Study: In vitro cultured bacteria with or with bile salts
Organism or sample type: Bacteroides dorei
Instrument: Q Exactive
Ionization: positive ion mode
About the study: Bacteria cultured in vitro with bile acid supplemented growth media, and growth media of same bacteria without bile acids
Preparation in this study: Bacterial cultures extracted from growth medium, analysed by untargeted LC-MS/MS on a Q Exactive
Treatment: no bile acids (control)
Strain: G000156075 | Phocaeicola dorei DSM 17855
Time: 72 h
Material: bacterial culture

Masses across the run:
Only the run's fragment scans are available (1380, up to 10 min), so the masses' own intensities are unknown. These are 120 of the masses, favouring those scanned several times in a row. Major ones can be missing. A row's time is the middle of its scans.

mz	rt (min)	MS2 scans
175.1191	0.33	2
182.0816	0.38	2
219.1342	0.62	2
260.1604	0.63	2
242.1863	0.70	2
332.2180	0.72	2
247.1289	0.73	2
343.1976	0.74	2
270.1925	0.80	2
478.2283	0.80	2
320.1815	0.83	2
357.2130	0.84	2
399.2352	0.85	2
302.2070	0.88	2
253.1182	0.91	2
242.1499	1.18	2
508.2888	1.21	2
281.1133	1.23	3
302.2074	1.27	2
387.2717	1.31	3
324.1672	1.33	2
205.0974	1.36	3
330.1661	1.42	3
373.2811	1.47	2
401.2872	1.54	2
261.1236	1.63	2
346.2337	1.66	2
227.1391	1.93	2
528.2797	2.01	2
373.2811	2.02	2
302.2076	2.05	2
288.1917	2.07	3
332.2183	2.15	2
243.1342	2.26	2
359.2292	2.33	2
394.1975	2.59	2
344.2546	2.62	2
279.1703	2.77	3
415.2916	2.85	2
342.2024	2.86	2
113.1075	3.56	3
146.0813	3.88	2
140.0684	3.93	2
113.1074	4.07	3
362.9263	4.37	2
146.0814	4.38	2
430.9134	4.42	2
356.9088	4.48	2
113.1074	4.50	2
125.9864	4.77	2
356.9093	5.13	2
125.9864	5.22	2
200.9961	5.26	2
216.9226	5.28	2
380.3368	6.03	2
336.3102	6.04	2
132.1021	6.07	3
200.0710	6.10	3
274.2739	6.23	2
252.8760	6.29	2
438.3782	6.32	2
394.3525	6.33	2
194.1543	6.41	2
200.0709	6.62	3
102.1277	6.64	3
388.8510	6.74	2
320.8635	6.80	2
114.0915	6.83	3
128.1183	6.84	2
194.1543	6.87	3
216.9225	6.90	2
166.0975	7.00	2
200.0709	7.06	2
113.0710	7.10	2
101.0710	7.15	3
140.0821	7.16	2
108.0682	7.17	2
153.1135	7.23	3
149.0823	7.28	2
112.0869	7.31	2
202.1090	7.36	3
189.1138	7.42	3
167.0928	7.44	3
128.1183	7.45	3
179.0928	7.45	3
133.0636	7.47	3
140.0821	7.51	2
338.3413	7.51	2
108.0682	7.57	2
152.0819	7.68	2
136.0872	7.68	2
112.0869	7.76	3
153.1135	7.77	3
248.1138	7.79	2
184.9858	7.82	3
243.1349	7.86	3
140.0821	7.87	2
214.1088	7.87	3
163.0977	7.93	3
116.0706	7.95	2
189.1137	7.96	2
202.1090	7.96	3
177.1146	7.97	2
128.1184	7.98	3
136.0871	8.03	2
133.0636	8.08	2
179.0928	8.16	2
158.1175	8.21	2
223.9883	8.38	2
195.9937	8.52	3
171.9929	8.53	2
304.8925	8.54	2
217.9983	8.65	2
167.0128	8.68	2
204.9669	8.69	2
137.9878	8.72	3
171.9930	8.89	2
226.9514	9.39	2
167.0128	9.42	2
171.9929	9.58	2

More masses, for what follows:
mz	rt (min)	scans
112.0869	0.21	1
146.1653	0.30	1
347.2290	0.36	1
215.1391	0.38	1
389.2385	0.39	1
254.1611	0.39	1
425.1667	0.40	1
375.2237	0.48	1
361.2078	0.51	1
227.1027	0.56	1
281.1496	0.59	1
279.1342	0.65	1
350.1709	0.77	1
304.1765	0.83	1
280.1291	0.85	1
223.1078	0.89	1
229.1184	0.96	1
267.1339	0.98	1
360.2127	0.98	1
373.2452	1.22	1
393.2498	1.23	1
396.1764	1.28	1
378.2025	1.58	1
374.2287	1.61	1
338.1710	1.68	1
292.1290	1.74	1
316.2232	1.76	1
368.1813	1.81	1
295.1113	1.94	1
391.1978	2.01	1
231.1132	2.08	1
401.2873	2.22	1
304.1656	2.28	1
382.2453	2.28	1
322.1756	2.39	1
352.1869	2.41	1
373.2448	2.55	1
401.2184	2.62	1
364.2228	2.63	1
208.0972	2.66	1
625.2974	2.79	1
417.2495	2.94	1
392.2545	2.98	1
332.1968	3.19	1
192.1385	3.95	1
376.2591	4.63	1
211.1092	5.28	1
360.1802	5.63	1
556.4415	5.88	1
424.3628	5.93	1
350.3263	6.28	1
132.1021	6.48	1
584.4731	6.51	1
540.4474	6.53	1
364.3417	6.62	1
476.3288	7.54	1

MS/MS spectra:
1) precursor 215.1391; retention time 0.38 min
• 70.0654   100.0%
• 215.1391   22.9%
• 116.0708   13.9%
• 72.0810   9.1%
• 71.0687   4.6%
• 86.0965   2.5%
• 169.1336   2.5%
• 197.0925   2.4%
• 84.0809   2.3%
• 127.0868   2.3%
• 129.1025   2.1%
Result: C10H18N2O3, seen as [M+H]+. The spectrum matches H-Pro-Val-OH, CC(C)C(NC(=O)C1CCCN1)C(=O)O (MSI level 2).

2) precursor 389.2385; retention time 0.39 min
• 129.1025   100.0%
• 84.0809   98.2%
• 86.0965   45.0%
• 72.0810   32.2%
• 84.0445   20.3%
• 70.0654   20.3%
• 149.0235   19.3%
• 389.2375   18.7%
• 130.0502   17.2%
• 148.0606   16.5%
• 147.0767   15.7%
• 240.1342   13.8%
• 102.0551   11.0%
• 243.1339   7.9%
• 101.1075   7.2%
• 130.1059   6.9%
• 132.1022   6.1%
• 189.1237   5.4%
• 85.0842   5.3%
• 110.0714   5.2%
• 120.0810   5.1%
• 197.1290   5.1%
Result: Tentatively glutamylleucyllysine, CC(C)CC(NC(=O)C(N)CCC(=O)O)C(=O)NC(CCCCN)C(=O)O or a related isomer (C17H32N4O6, [M+H]+). (p = 0.52).
Ranked candidates for C17H32N4O6 [M+H]+: glutamylleucyllysine, CC(C)CC(NC(=O)C(N)CCC(=O)O)C(=O)NC(CCCCN)C(=O)O, p=21%; leucylglutamyllysine, CC(C)CC(N)C(=O)NC(CCC(=O)O)C(=O)NC(CCCCN)C(=O)O, p=9%; glutamylisoleucyllysine, CCC(C)C(NC(=O)C(N)CCC(=O)O)C(=O)NC(CCCCN)C(=O)O, p=6%; IEK, CCC(C)C(N)C(=O)NC(CCC(=O)O)C(=O)NC(CCCCN)C(=O)O, p=4%; not listed, p=60%

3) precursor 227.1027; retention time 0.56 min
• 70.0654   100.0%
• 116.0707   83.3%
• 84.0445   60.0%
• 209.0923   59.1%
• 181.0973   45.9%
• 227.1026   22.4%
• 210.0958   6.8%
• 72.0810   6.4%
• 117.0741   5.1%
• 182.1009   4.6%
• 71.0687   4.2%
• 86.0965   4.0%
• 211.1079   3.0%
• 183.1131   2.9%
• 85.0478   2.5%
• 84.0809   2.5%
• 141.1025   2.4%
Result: Putatively PyroGlu-Pro (C10H14N2O4, [M+H]+): O=C1CCC(C(=O)N2CCCC2C(=O)O)N1

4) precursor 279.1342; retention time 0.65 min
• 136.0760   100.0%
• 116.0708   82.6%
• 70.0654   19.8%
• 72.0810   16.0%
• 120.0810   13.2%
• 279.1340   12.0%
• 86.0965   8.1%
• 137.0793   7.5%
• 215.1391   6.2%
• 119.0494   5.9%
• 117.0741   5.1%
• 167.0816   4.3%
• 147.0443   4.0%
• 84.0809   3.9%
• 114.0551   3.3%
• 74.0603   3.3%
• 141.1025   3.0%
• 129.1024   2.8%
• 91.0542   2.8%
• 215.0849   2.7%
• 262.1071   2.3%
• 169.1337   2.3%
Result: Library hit: tyrosyl-proline; C14H18N2O4; [M+H]+; NC(Cc1ccc(O)cc1)C(=O)N1CCCC1C(=O)O.

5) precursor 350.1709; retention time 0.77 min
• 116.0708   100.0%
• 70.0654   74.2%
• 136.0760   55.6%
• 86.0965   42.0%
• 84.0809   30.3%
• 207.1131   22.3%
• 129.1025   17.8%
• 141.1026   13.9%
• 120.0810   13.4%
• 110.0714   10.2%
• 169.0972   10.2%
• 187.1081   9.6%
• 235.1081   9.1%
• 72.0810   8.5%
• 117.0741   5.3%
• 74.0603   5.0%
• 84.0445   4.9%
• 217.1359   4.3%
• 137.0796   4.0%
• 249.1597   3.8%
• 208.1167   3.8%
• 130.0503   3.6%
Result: Tentatively Ala-Tyr-Pro, CC(N)C(=O)NC(Cc1ccc(O)cc1)C(=O)N1CCCC1C(=O)O or a related isomer (C17H23N3O5, [M+H]+). (p = 0.51).
Ranked candidates for C17H23N3O5 [M+H]+: Ala-Tyr-Pro, CC(N)C(=O)NC(Cc1ccc(O)cc1)C(=O)N1CCCC1C(=O)O, p=11%; Tyr-Ala-Pro, CC(NC(=O)C(N)Cc1ccc(O)cc1)C(=O)N1CCCC1C(=O)O, p=9%; not listed, p=80%

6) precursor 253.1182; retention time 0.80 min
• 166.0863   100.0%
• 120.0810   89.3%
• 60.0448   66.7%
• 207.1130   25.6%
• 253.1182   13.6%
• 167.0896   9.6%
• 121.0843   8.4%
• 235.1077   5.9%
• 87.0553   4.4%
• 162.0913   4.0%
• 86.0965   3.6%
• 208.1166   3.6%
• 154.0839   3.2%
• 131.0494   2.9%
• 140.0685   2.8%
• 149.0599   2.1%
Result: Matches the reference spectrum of Ser-phe. Formula C12H16N2O4, ion [M+H]+, structure NC(CO)C(=O)NC(Cc1ccccc1)C(=O)O.

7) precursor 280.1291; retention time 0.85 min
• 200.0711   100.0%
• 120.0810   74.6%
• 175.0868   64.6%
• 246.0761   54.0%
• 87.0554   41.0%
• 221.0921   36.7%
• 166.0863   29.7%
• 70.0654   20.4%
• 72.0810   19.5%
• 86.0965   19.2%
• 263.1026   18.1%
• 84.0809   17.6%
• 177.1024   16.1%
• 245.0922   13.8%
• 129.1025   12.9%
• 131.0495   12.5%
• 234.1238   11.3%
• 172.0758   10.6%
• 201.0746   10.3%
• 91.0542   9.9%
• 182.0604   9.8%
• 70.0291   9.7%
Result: Level 2: asparaginyl-phenylalanine | C13H17N3O4 | [M+H]+ | NC(=O)CC(N)C(=O)NC(Cc1ccccc1)C(=O)O

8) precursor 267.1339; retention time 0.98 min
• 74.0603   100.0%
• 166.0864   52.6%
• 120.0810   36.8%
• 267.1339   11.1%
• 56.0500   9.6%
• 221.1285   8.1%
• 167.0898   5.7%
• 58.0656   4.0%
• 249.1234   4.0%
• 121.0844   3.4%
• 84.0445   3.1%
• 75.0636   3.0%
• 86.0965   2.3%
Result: Putatively H-Thr-Phe-OH (C13H18N2O4, [M+H]+): CC(O)C(N)C(=O)NC(Cc1ccccc1)C(=O)O

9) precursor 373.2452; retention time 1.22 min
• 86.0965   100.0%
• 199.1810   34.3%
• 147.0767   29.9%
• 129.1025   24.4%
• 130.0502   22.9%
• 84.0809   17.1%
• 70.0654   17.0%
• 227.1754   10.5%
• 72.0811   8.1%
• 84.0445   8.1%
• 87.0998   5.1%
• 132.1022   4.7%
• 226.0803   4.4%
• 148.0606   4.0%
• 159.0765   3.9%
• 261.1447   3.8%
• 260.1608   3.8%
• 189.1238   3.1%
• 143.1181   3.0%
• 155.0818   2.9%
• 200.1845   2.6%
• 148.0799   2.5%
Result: Tentatively Ile-Ile-Gln, CCC(C)C(N)C(=O)NC(C(=O)NC(CCC(N)=O)C(=O)O)C(C)CC or a related isomer (C17H32N4O5, [M+H]+). (p = 0.52). Likely class: Polypeptides.
Ranked candidates for C17H32N4O5 [M+H]+: Ile-Ile-Gln, CCC(C)C(N)C(=O)NC(C(=O)NC(CCC(N)=O)C(=O)O)C(C)CC, p=12%; Ile-Leu-Gln, CCC(C)C(N)C(=O)NC(CC(C)C)C(=O)NC(CCC(N)=O)C(=O)O, p=4%; Leu-Leu-Gln, CC(C)CC(N)C(=O)NC(CC(C)C)C(=O)NC(CCC(N)=O)C(=O)O, p=3%; not listed, p=81%

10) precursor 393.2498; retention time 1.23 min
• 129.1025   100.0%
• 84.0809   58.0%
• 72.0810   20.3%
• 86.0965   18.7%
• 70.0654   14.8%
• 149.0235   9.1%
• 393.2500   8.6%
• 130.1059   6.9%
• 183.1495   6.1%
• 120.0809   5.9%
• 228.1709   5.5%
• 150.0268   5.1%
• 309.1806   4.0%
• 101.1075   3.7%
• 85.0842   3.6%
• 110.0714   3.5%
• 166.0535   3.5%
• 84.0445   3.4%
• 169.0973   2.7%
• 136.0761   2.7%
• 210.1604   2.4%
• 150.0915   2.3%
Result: Tentatively Val-Lys-Phe, CC(C)C(N)C(=O)NC(CCCCN)C(=O)NC(Cc1ccccc1)C(=O)O or a related isomer (C20H32N4O4, [M+H]+). (p = 0.53).
Ranked candidates for C20H32N4O4 [M+H]+: Val-Lys-Phe, CC(C)C(N)C(=O)NC(CCCCN)C(=O)NC(Cc1ccccc1)C(=O)O, p=43%; not listed, p=57%

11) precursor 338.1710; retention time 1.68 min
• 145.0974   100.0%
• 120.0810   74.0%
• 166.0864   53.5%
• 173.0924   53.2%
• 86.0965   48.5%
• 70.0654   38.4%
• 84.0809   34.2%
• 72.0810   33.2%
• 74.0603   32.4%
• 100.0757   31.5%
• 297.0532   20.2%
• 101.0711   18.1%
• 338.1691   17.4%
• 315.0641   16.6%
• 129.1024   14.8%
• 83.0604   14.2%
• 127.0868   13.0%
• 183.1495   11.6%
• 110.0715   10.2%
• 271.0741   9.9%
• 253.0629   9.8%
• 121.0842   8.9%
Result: Tentatively Thr-Ala-Phe, CC(NC(=O)C(N)C(C)O)C(=O)NC(Cc1ccccc1)C(=O)O or a related isomer (C16H23N3O5, [M+H]+). (p = 0.52).
Ranked candidates for C16H23N3O5 [M+H]+: Thr-Ala-Phe, CC(NC(=O)C(N)C(C)O)C(=O)NC(Cc1ccccc1)C(=O)O, p=27%; Ala-Thr-Phe, CC(N)C(=O)NC(C(=O)NC(Cc1ccccc1)C(=O)O)C(C)O, p=5%; not listed, p=68%

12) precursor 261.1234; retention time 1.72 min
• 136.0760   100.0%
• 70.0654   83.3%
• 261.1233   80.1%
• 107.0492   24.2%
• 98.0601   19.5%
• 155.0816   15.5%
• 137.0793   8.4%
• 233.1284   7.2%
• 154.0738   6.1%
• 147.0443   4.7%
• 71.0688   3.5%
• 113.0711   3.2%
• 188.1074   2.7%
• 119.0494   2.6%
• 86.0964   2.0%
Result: [M+H]+ of cyclo(tyrosyl-prolyl) (C14H16N2O3); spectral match. O=C1C(Cc2ccc(O)cc2)N=C(O)C2CCCN12

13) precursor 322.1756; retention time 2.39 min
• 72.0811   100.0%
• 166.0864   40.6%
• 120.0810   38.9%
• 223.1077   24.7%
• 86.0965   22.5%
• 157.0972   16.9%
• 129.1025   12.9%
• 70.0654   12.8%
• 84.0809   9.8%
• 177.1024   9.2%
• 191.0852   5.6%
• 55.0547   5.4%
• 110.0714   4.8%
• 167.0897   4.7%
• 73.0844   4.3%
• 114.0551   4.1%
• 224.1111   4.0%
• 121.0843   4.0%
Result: Tentatively Val-Gly-Phe, CC(C)C(N)C(=O)NCC(=O)NC(Cc1ccccc1)C(=O)O or a related isomer (C16H23N3O4, [M+H]+). (p = 0.65)

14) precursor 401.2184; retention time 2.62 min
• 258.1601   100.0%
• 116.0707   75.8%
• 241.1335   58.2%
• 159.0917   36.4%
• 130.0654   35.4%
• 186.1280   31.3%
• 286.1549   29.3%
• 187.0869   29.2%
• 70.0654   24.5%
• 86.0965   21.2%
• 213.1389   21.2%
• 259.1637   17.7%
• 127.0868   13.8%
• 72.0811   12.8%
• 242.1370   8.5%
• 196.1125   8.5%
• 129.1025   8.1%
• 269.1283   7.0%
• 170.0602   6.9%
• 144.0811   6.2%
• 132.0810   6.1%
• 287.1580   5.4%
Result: Likely CC(C)C(NC(=O)C(N)Cc1c[nH]c2ccccc12)C(=O)N1CCCC1C(=O)O or a close isomer (C21H28N4O4, [M+H]+). (p = 0.77) Likely class: Carboxylic acids and derivatives.

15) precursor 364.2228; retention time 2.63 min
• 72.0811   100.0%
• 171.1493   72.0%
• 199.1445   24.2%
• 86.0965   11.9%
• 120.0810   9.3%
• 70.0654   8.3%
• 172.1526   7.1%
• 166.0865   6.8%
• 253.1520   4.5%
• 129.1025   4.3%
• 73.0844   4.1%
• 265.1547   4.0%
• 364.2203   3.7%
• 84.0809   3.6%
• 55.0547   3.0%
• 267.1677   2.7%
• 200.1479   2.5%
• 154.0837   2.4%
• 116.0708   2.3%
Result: Likely Val-Val-Phe, CC(C)C(N)C(=O)NC(C(=O)NC(Cc1ccccc1)C(=O)O)C(C)C or a close isomer (C19H29N3O4, [M+H]+). (p = 0.75)

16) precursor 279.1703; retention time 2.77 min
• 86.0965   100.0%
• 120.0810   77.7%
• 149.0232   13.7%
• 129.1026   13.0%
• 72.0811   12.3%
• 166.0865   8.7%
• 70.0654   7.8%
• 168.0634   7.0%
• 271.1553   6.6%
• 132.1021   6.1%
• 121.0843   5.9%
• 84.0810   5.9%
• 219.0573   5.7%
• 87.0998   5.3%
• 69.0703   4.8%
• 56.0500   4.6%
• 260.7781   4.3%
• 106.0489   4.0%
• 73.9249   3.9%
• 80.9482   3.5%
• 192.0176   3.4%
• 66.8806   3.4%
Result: Putatively H-Leu-Phe-OH (C15H22N2O3, [M+H]+): CC(C)CC(N)C(=O)NC(Cc1ccccc1)C(=O)O A positional isomer or stereoisomer could give the same spectrum.

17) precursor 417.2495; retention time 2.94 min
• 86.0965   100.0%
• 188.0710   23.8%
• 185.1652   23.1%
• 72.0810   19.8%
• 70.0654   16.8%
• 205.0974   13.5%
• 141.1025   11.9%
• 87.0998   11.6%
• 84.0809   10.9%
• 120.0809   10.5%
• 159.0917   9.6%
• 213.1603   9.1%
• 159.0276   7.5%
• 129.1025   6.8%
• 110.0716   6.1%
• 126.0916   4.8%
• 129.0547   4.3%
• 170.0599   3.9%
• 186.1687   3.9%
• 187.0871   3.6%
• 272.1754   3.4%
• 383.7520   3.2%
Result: Tentatively CCC(C)C(N)C(=O)NC(C(=O)NC(Cc1c[nH]c2ccccc12)C(=O)O)C(C)C or a related isomer (C22H32N4O4, [M+H]+). (p = 0.53).
Ranked candidates for C22H32N4O4 [M+H]+: CCC(C)C(N)C(=O)NC(C(=O)NC(Cc1c[nH]c2ccccc12)C(=O)O)C(C)C, p=15%; CCC(C)C(NC(=O)C(N)C(C)C)C(=O)NC(Cc1c[nH]c2ccccc12)C(=O)O, p=8%; CC(C)CC(N)C(=O)NC(C(=O)NC(Cc1c[nH]c2ccccc12)C(=O)O)C(C)C, p=8%; not listed, p=69%

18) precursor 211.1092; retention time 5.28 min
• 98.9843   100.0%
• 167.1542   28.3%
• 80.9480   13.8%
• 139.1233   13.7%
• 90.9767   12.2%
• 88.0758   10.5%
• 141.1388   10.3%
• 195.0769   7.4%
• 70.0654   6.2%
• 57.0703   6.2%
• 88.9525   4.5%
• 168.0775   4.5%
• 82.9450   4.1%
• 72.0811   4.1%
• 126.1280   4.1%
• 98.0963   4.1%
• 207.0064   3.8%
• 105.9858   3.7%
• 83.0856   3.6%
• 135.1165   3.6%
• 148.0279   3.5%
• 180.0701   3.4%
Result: Tentatively Di-n-butyl phosphate, CCCCOP(=O)(O)OCCCC or a related isomer (C8H19O4P, [M+H]+). (p = 0.67).
Ranked candidates for C8H19O4P [M+H]+: Di-n-butyl phosphate, CCCCOP(=O)(O)OCCCC, p=41%; 2-Ethylhexyl dihydrogen phosphate, CCCCC(CC)COP(=O)(O)O, p=8%; Octyl dihydrogen phosphate, CCCCCCCCOP(=O)(O)O, p=6%; not listed, p=45%

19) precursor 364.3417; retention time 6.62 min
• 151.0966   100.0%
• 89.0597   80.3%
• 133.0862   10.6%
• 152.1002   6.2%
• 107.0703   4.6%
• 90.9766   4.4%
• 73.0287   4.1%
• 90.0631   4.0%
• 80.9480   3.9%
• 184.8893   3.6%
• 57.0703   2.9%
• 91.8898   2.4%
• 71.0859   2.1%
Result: Tentatively 2-[2-(2-tetradecoxyethoxy)ethoxy]ethanol, CCCCCCCCCCCCCCOCCOCCOCCO or a related isomer (C20H42O4, [M+NH4]+). (p = 0.52) Likely class: Organooxygen compounds.

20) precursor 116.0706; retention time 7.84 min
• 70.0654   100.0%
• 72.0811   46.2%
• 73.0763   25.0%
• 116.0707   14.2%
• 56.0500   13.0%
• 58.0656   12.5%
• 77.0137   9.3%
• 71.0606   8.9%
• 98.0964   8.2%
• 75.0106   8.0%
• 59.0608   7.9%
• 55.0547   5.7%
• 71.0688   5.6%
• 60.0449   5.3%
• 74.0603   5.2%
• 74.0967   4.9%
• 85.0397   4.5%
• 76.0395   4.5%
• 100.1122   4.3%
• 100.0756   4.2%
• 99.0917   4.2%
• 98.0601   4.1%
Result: Precursor loses CO2 to 72.0811, CH2O2 to 70.0654, C2H4O2 to 56.0500. [M+H]+ of C5H9NO2, probably Proline, O=C(O)C1CCCN1. (p = 0.71).
Ranked candidates for C5H9NO2 [M+H]+: Proline, O=C(O)C1CCCN1, p=71%; 2-(prop-1-enylamino)acetic acid, CC=CNCC(=O)O, p=5%; not listed, p=24%

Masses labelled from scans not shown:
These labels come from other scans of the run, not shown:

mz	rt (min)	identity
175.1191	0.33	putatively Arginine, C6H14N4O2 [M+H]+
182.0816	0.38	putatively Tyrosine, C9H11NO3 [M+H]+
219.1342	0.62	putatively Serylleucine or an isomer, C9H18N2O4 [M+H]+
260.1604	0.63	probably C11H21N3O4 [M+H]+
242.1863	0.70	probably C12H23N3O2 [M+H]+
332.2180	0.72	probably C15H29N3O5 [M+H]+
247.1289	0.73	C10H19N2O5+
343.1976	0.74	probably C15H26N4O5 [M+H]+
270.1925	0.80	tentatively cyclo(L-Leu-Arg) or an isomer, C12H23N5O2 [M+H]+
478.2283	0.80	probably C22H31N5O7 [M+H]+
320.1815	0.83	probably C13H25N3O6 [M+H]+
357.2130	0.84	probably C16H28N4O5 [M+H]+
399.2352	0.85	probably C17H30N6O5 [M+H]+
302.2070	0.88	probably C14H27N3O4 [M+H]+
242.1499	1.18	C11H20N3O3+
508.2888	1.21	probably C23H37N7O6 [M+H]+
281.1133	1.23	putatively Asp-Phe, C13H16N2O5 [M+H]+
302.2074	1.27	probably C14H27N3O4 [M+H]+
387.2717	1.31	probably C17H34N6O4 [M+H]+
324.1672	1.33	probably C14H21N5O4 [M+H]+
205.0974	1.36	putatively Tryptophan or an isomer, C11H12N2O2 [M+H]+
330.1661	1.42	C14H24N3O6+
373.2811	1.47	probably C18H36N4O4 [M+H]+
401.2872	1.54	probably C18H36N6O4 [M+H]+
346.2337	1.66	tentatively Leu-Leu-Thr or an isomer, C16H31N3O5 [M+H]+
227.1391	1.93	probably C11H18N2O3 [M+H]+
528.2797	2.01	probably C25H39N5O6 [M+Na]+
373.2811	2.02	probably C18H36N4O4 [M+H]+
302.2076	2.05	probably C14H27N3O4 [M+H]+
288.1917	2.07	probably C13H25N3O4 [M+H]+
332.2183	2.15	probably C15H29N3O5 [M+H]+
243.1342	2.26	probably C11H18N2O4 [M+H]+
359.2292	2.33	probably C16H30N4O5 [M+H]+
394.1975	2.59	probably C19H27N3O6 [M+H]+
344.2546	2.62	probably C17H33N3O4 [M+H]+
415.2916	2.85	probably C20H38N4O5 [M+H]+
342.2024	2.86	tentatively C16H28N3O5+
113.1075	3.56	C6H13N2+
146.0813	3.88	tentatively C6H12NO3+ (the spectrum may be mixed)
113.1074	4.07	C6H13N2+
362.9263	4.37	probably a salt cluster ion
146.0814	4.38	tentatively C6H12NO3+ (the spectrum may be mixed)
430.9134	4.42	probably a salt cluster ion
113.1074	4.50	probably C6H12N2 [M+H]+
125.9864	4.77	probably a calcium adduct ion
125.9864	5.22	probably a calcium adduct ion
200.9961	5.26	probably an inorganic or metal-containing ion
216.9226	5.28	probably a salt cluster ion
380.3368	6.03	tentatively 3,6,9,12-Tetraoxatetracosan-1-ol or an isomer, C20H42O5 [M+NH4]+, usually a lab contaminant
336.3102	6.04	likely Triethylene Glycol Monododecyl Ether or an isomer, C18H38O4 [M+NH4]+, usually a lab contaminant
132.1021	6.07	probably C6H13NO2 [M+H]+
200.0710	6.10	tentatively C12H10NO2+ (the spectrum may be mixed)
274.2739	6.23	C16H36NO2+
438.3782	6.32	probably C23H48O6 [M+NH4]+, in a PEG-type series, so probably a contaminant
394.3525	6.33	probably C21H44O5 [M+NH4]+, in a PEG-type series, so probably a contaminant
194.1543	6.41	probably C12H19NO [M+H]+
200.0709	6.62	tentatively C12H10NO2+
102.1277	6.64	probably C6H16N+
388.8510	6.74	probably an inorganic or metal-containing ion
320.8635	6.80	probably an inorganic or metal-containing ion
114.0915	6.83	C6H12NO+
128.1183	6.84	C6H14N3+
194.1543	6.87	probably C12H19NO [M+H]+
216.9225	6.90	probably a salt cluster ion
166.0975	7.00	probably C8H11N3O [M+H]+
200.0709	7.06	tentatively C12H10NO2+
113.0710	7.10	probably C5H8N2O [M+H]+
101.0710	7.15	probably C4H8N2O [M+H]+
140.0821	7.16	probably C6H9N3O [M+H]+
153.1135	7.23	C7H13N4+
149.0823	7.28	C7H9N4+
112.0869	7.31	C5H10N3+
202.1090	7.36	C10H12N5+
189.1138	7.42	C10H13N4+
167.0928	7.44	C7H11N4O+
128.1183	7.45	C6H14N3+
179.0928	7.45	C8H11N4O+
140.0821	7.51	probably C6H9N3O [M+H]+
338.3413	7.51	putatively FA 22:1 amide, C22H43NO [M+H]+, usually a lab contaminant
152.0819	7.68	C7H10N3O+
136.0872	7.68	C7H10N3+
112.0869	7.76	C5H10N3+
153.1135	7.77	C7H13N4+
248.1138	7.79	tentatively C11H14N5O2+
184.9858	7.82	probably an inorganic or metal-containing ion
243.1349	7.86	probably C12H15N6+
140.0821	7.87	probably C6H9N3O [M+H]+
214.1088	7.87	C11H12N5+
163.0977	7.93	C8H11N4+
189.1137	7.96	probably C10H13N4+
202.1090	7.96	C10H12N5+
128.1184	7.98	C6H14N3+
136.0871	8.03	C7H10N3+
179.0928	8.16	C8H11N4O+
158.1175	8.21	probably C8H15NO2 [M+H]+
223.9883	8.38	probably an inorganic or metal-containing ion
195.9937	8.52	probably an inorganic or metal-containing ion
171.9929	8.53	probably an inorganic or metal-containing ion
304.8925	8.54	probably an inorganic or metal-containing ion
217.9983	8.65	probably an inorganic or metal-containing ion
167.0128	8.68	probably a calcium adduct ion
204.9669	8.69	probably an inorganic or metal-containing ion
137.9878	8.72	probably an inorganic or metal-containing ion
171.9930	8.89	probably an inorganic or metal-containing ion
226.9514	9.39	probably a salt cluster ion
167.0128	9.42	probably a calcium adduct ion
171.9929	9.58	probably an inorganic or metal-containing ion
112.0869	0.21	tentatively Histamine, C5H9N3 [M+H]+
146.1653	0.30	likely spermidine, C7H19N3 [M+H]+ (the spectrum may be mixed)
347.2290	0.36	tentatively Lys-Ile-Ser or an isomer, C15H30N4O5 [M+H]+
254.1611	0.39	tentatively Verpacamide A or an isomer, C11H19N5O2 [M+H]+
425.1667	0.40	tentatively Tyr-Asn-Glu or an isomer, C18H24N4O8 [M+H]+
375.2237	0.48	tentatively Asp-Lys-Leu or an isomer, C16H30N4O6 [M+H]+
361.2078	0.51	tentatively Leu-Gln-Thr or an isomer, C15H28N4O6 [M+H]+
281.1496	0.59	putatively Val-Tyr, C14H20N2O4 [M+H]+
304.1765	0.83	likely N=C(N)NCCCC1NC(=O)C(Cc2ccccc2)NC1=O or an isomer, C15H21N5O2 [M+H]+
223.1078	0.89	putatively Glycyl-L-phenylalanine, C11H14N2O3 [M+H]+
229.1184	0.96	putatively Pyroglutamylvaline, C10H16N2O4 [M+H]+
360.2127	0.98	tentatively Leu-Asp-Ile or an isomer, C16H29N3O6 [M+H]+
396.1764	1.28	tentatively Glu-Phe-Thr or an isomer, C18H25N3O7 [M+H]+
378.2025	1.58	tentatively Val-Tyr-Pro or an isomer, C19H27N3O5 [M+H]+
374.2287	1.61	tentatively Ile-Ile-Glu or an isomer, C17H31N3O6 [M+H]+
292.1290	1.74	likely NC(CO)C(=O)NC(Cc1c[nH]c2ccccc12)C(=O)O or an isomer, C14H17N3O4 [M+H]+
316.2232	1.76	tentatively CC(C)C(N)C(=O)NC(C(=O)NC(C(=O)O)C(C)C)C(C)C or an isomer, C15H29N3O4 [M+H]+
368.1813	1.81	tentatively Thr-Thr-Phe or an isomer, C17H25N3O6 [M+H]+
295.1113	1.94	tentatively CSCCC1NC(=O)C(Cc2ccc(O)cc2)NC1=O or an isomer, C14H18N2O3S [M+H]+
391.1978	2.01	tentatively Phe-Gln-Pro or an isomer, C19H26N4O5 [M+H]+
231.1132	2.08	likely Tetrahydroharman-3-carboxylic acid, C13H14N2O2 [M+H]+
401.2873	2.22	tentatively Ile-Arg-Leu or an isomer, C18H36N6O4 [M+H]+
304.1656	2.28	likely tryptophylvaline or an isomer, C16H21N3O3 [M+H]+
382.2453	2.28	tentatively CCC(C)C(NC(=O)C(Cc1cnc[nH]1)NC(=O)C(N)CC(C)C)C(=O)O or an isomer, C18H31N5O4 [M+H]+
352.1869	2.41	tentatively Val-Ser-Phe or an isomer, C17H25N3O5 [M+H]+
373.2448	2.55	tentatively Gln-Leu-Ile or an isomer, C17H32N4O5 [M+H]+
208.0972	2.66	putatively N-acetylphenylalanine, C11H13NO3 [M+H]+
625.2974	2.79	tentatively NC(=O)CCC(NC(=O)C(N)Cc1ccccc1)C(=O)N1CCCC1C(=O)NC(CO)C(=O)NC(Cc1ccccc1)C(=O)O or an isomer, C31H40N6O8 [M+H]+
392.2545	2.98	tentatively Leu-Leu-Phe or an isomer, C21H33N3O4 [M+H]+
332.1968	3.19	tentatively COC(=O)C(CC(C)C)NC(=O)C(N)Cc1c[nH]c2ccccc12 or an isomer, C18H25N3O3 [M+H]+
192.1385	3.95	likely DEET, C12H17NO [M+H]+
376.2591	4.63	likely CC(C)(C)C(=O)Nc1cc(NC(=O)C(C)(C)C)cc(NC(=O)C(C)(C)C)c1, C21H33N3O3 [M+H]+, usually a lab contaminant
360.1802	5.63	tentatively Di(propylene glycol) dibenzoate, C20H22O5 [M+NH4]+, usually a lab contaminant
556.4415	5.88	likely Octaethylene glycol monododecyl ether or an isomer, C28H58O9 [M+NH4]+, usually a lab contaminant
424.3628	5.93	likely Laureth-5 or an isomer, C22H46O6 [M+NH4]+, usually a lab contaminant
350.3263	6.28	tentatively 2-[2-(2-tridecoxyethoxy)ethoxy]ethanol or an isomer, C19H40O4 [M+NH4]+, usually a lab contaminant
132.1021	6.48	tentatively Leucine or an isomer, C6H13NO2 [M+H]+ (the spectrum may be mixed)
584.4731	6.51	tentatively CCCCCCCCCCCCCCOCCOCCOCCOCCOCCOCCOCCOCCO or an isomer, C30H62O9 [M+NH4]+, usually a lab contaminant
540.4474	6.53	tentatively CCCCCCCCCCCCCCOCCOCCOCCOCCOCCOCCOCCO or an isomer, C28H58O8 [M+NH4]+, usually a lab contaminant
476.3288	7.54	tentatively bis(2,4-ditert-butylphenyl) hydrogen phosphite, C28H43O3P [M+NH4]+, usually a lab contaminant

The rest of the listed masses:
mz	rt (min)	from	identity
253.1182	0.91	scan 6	putatively Ser-phe, C12H16N2O4 [M+H]+
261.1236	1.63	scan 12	putatively cyclo(tyrosyl-prolyl), C14H16N2O3 [M+H]+
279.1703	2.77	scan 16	putatively H-Leu-Phe-OH or an isomer, C15H22N2O3 [M+H]+
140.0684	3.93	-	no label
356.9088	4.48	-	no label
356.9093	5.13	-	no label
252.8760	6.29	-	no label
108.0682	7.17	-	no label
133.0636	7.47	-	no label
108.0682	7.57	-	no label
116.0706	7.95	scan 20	likely Proline, C5H9NO2 [M+H]+
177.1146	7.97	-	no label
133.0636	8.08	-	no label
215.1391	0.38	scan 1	putatively H-Pro-Val-OH, C10H18N2O3 [M+H]+
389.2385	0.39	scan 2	tentatively glutamylleucyllysine or an isomer, C17H32N4O6 [M+H]+
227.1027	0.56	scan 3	putatively PyroGlu-Pro, C10H14N2O4 [M+H]+
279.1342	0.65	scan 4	putatively tyrosyl-proline, C14H18N2O4 [M+H]+
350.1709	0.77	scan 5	tentatively Ala-Tyr-Pro or an isomer, C17H23N3O5 [M+H]+
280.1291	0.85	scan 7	putatively asparaginyl-phenylalanine, C13H17N3O4 [M+H]+
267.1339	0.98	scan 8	putatively H-Thr-Phe-OH, C13H18N2O4 [M+H]+
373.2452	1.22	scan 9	tentatively Ile-Ile-Gln or an isomer, C17H32N4O5 [M+H]+
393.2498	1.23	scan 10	tentatively Val-Lys-Phe or an isomer, C20H32N4O4 [M+H]+
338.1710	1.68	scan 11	tentatively Thr-Ala-Phe or an isomer, C16H23N3O5 [M+H]+
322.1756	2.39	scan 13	tentatively Val-Gly-Phe or an isomer, C16H23N3O4 [M+H]+
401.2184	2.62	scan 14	likely CC(C)C(NC(=O)C(N)Cc1c[nH]c2ccccc12)C(=O)N1CCCC1C(=O)O or an isomer, C21H28N4O4 [M+H]+
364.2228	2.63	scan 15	likely Val-Val-Phe or an isomer, C19H29N3O4 [M+H]+
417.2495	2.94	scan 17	tentatively CCC(C)C(N)C(=O)NC(C(=O)NC(Cc1c[nH]c2ccccc12)C(=O)O)C(C)C or an isomer, C22H32N4O4 [M+H]+
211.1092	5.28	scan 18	tentatively Di-n-butyl phosphate or an isomer, C8H19O4P [M+H]+, usually a lab contaminant
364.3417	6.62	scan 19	tentatively 2-[2-(2-tetradecoxyethoxy)ethoxy]ethanol or an isomer, C20H42O4 [M+NH4]+, usually a lab contaminant

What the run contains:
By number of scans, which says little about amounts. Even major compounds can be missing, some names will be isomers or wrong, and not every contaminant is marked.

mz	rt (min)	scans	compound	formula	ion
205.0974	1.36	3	putatively Tryptophan or an isomer	C11H12N2O2	[M+H]+
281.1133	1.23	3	putatively Asp-Phe	C13H16N2O5	[M+H]+
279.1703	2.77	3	putatively H-Leu-Phe-OH or an isomer	C15H22N2O3	[M+H]+
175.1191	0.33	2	putatively Arginine	C6H14N4O2	[M+H]+
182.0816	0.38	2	putatively Tyrosine	C9H11NO3	[M+H]+
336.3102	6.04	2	likely Triethylene Glycol Monododecyl Ether or an isomer, usually a lab contaminant	C18H38O4	[M+NH4]+
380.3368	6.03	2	tentatively 3,6,9,12-Tetraoxatetracosan-1-ol or an isomer, usually a lab contaminant	C20H42O5	[M+NH4]+
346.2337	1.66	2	tentatively Leu-Leu-Thr or an isomer	C16H31N3O5	[M+H]+
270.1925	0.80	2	tentatively cyclo(L-Leu-Arg) or an isomer	C12H23N5O2	[M+H]+
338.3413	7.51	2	putatively FA 22:1 amide, usually a lab contaminant	C22H43NO	[M+H]+
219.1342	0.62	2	putatively Serylleucine or an isomer	C9H18N2O4	[M+H]+
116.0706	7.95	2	likely Proline	C5H9NO2	[M+H]+
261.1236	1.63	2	putatively cyclo(tyrosyl-prolyl)	C14H16N2O3	[M+H]+
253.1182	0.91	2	putatively Ser-phe	C12H16N2O4	[M+H]+
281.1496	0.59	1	putatively Val-Tyr	C14H20N2O4	[M+H]+
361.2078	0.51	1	tentatively Leu-Gln-Thr or an isomer	C15H28N4O6	[M+H]+
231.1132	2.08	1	likely Tetrahydroharman-3-carboxylic acid	C13H14N2O2	[M+H]+
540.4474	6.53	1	tentatively CCCCCCCCCCCCCCOCCOCCOCCOCCOCCOCCOCCO or an isomer, usually a lab contaminant	C28H58O8	[M+NH4]+
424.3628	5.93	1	likely Laureth-5 or an isomer, usually a lab contaminant	C22H46O6	[M+NH4]+
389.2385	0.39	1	tentatively glutamylleucyllysine or an isomer	C17H32N4O6	[M+H]+
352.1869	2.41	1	tentatively Val-Ser-Phe or an isomer	C17H25N3O5	[M+H]+
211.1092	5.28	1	tentatively Di-n-butyl phosphate or an isomer, usually a lab contaminant	C8H19O4P	[M+H]+
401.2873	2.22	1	tentatively Ile-Arg-Leu or an isomer	C18H36N6O4	[M+H]+
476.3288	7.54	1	tentatively bis(2,4-ditert-butylphenyl) hydrogen phosphite, usually a lab contaminant	C28H43O3P	[M+NH4]+
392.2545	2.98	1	tentatively Leu-Leu-Phe or an isomer	C21H33N3O4	[M+H]+
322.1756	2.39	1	tentatively Val-Gly-Phe or an isomer	C16H23N3O4	[M+H]+
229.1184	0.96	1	putatively Pyroglutamylvaline	C10H16N2O4	[M+H]+
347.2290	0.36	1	tentatively Lys-Ile-Ser or an isomer	C15H30N4O5	[M+H]+
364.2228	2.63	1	likely Val-Val-Phe or an isomer	C19H29N3O4	[M+H]+
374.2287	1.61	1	tentatively Ile-Ile-Glu or an isomer	C17H31N3O6	[M+H]+
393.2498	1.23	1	tentatively Val-Lys-Phe or an isomer	C20H32N4O4	[M+H]+
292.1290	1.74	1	likely NC(CO)C(=O)NC(Cc1c[nH]c2ccccc12)C(=O)O or an isomer	C14H17N3O4	[M+H]+
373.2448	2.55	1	tentatively Gln-Leu-Ile or an isomer	C17H32N4O5	[M+H]+
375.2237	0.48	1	tentatively Asp-Lys-Leu or an isomer	C16H30N4O6	[M+H]+
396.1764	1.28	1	tentatively Glu-Phe-Thr or an isomer	C18H25N3O7	[M+H]+
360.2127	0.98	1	tentatively Leu-Asp-Ile or an isomer	C16H29N3O6	[M+H]+
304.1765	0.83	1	likely N=C(N)NCCCC1NC(=O)C(Cc2ccccc2)NC1=O or an isomer	C15H21N5O2	[M+H]+
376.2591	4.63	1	likely CC(C)(C)C(=O)Nc1cc(NC(=O)C(C)(C)C)cc(NC(=O)C(C)(C)C)c1, usually a lab contaminant	C21H33N3O3	[M+H]+
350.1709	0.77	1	tentatively Ala-Tyr-Pro or an isomer	C17H23N3O5	[M+H]+
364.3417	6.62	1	tentatively 2-[2-(2-tetradecoxyethoxy)ethoxy]ethanol or an isomer, usually a lab contaminant	C20H42O4	[M+NH4]+
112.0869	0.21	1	tentatively Histamine	C5H9N3	[M+H]+
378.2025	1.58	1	tentatively Val-Tyr-Pro or an isomer	C19H27N3O5	[M+H]+
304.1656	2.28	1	likely tryptophylvaline or an isomer	C16H21N3O3	[M+H]+
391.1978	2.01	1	tentatively Phe-Gln-Pro or an isomer	C19H26N4O5	[M+H]+
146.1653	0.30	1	likely spermidine (the spectrum may be mixed)	C7H19N3	[M+H]+
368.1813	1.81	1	tentatively Thr-Thr-Phe or an isomer	C17H25N3O6	[M+H]+
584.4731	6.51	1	tentatively CCCCCCCCCCCCCCOCCOCCOCCOCCOCCOCCOCCOCCO or an isomer, usually a lab contaminant	C30H62O9	[M+NH4]+
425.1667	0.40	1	tentatively Tyr-Asn-Glu or an isomer	C18H24N4O8	[M+H]+
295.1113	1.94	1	tentatively CSCCC1NC(=O)C(Cc2ccc(O)cc2)NC1=O or an isomer	C14H18N2O3S	[M+H]+
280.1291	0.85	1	putatively asparaginyl-phenylalanine	C13H17N3O4	[M+H]+
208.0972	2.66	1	putatively N-acetylphenylalanine	C11H13NO3	[M+H]+
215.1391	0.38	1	putatively H-Pro-Val-OH	C10H18N2O3	[M+H]+
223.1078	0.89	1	putatively Glycyl-L-phenylalanine	C11H14N2O3	[M+H]+
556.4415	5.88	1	likely Octaethylene glycol monododecyl ether or an isomer, usually a lab contaminant	C28H58O9	[M+NH4]+
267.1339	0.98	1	putatively H-Thr-Phe-OH	C13H18N2O4	[M+H]+
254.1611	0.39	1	tentatively Verpacamide A or an isomer	C11H19N5O2	[M+H]+
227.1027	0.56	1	putatively PyroGlu-Pro	C10H14N2O4	[M+H]+
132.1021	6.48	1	tentatively Leucine or an isomer (the spectrum may be mixed)	C6H13NO2	[M+H]+
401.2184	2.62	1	likely CC(C)C(NC(=O)C(N)Cc1c[nH]c2ccccc12)C(=O)N1CCCC1C(=O)O or an isomer	C21H28N4O4	[M+H]+
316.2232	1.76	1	tentatively CC(C)C(N)C(=O)NC(C(=O)NC(C(=O)O)C(C)C)C(C)C or an isomer	C15H29N3O4	[M+H]+
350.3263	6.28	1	tentatively 2-[2-(2-tridecoxyethoxy)ethoxy]ethanol or an isomer, usually a lab contaminant	C19H40O4	[M+NH4]+
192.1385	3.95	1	likely DEET	C12H17NO	[M+H]+
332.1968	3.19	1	tentatively COC(=O)C(CC(C)C)NC(=O)C(N)Cc1c[nH]c2ccccc12 or an isomer	C18H25N3O3	[M+H]+
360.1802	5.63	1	tentatively Di(propylene glycol) dibenzoate, usually a lab contaminant	C20H22O5	[M+NH4]+
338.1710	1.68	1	tentatively Thr-Ala-Phe or an isomer	C16H23N3O5	[M+H]+
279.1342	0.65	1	putatively tyrosyl-proline	C14H18N2O4	[M+H]+
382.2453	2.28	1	tentatively CCC(C)C(NC(=O)C(Cc1cnc[nH]1)NC(=O)C(N)CC(C)C)C(=O)O or an isomer	C18H31N5O4	[M+H]+
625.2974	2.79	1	tentatively NC(=O)CCC(NC(=O)C(N)Cc1ccccc1)C(=O)N1CCCC1C(=O)NC(CO)C(=O)NC(Cc1ccccc1)C(=O)O or an isomer	C31H40N6O8	[M+H]+
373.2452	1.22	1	tentatively Ile-Ile-Gln or an isomer	C17H32N4O5	[M+H]+
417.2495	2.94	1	tentatively CCC(C)C(N)C(=O)NC(C(=O)NC(Cc1c[nH]c2ccccc12)C(=O)O)C(C)C or an isomer	C22H32N4O4	[M+H]+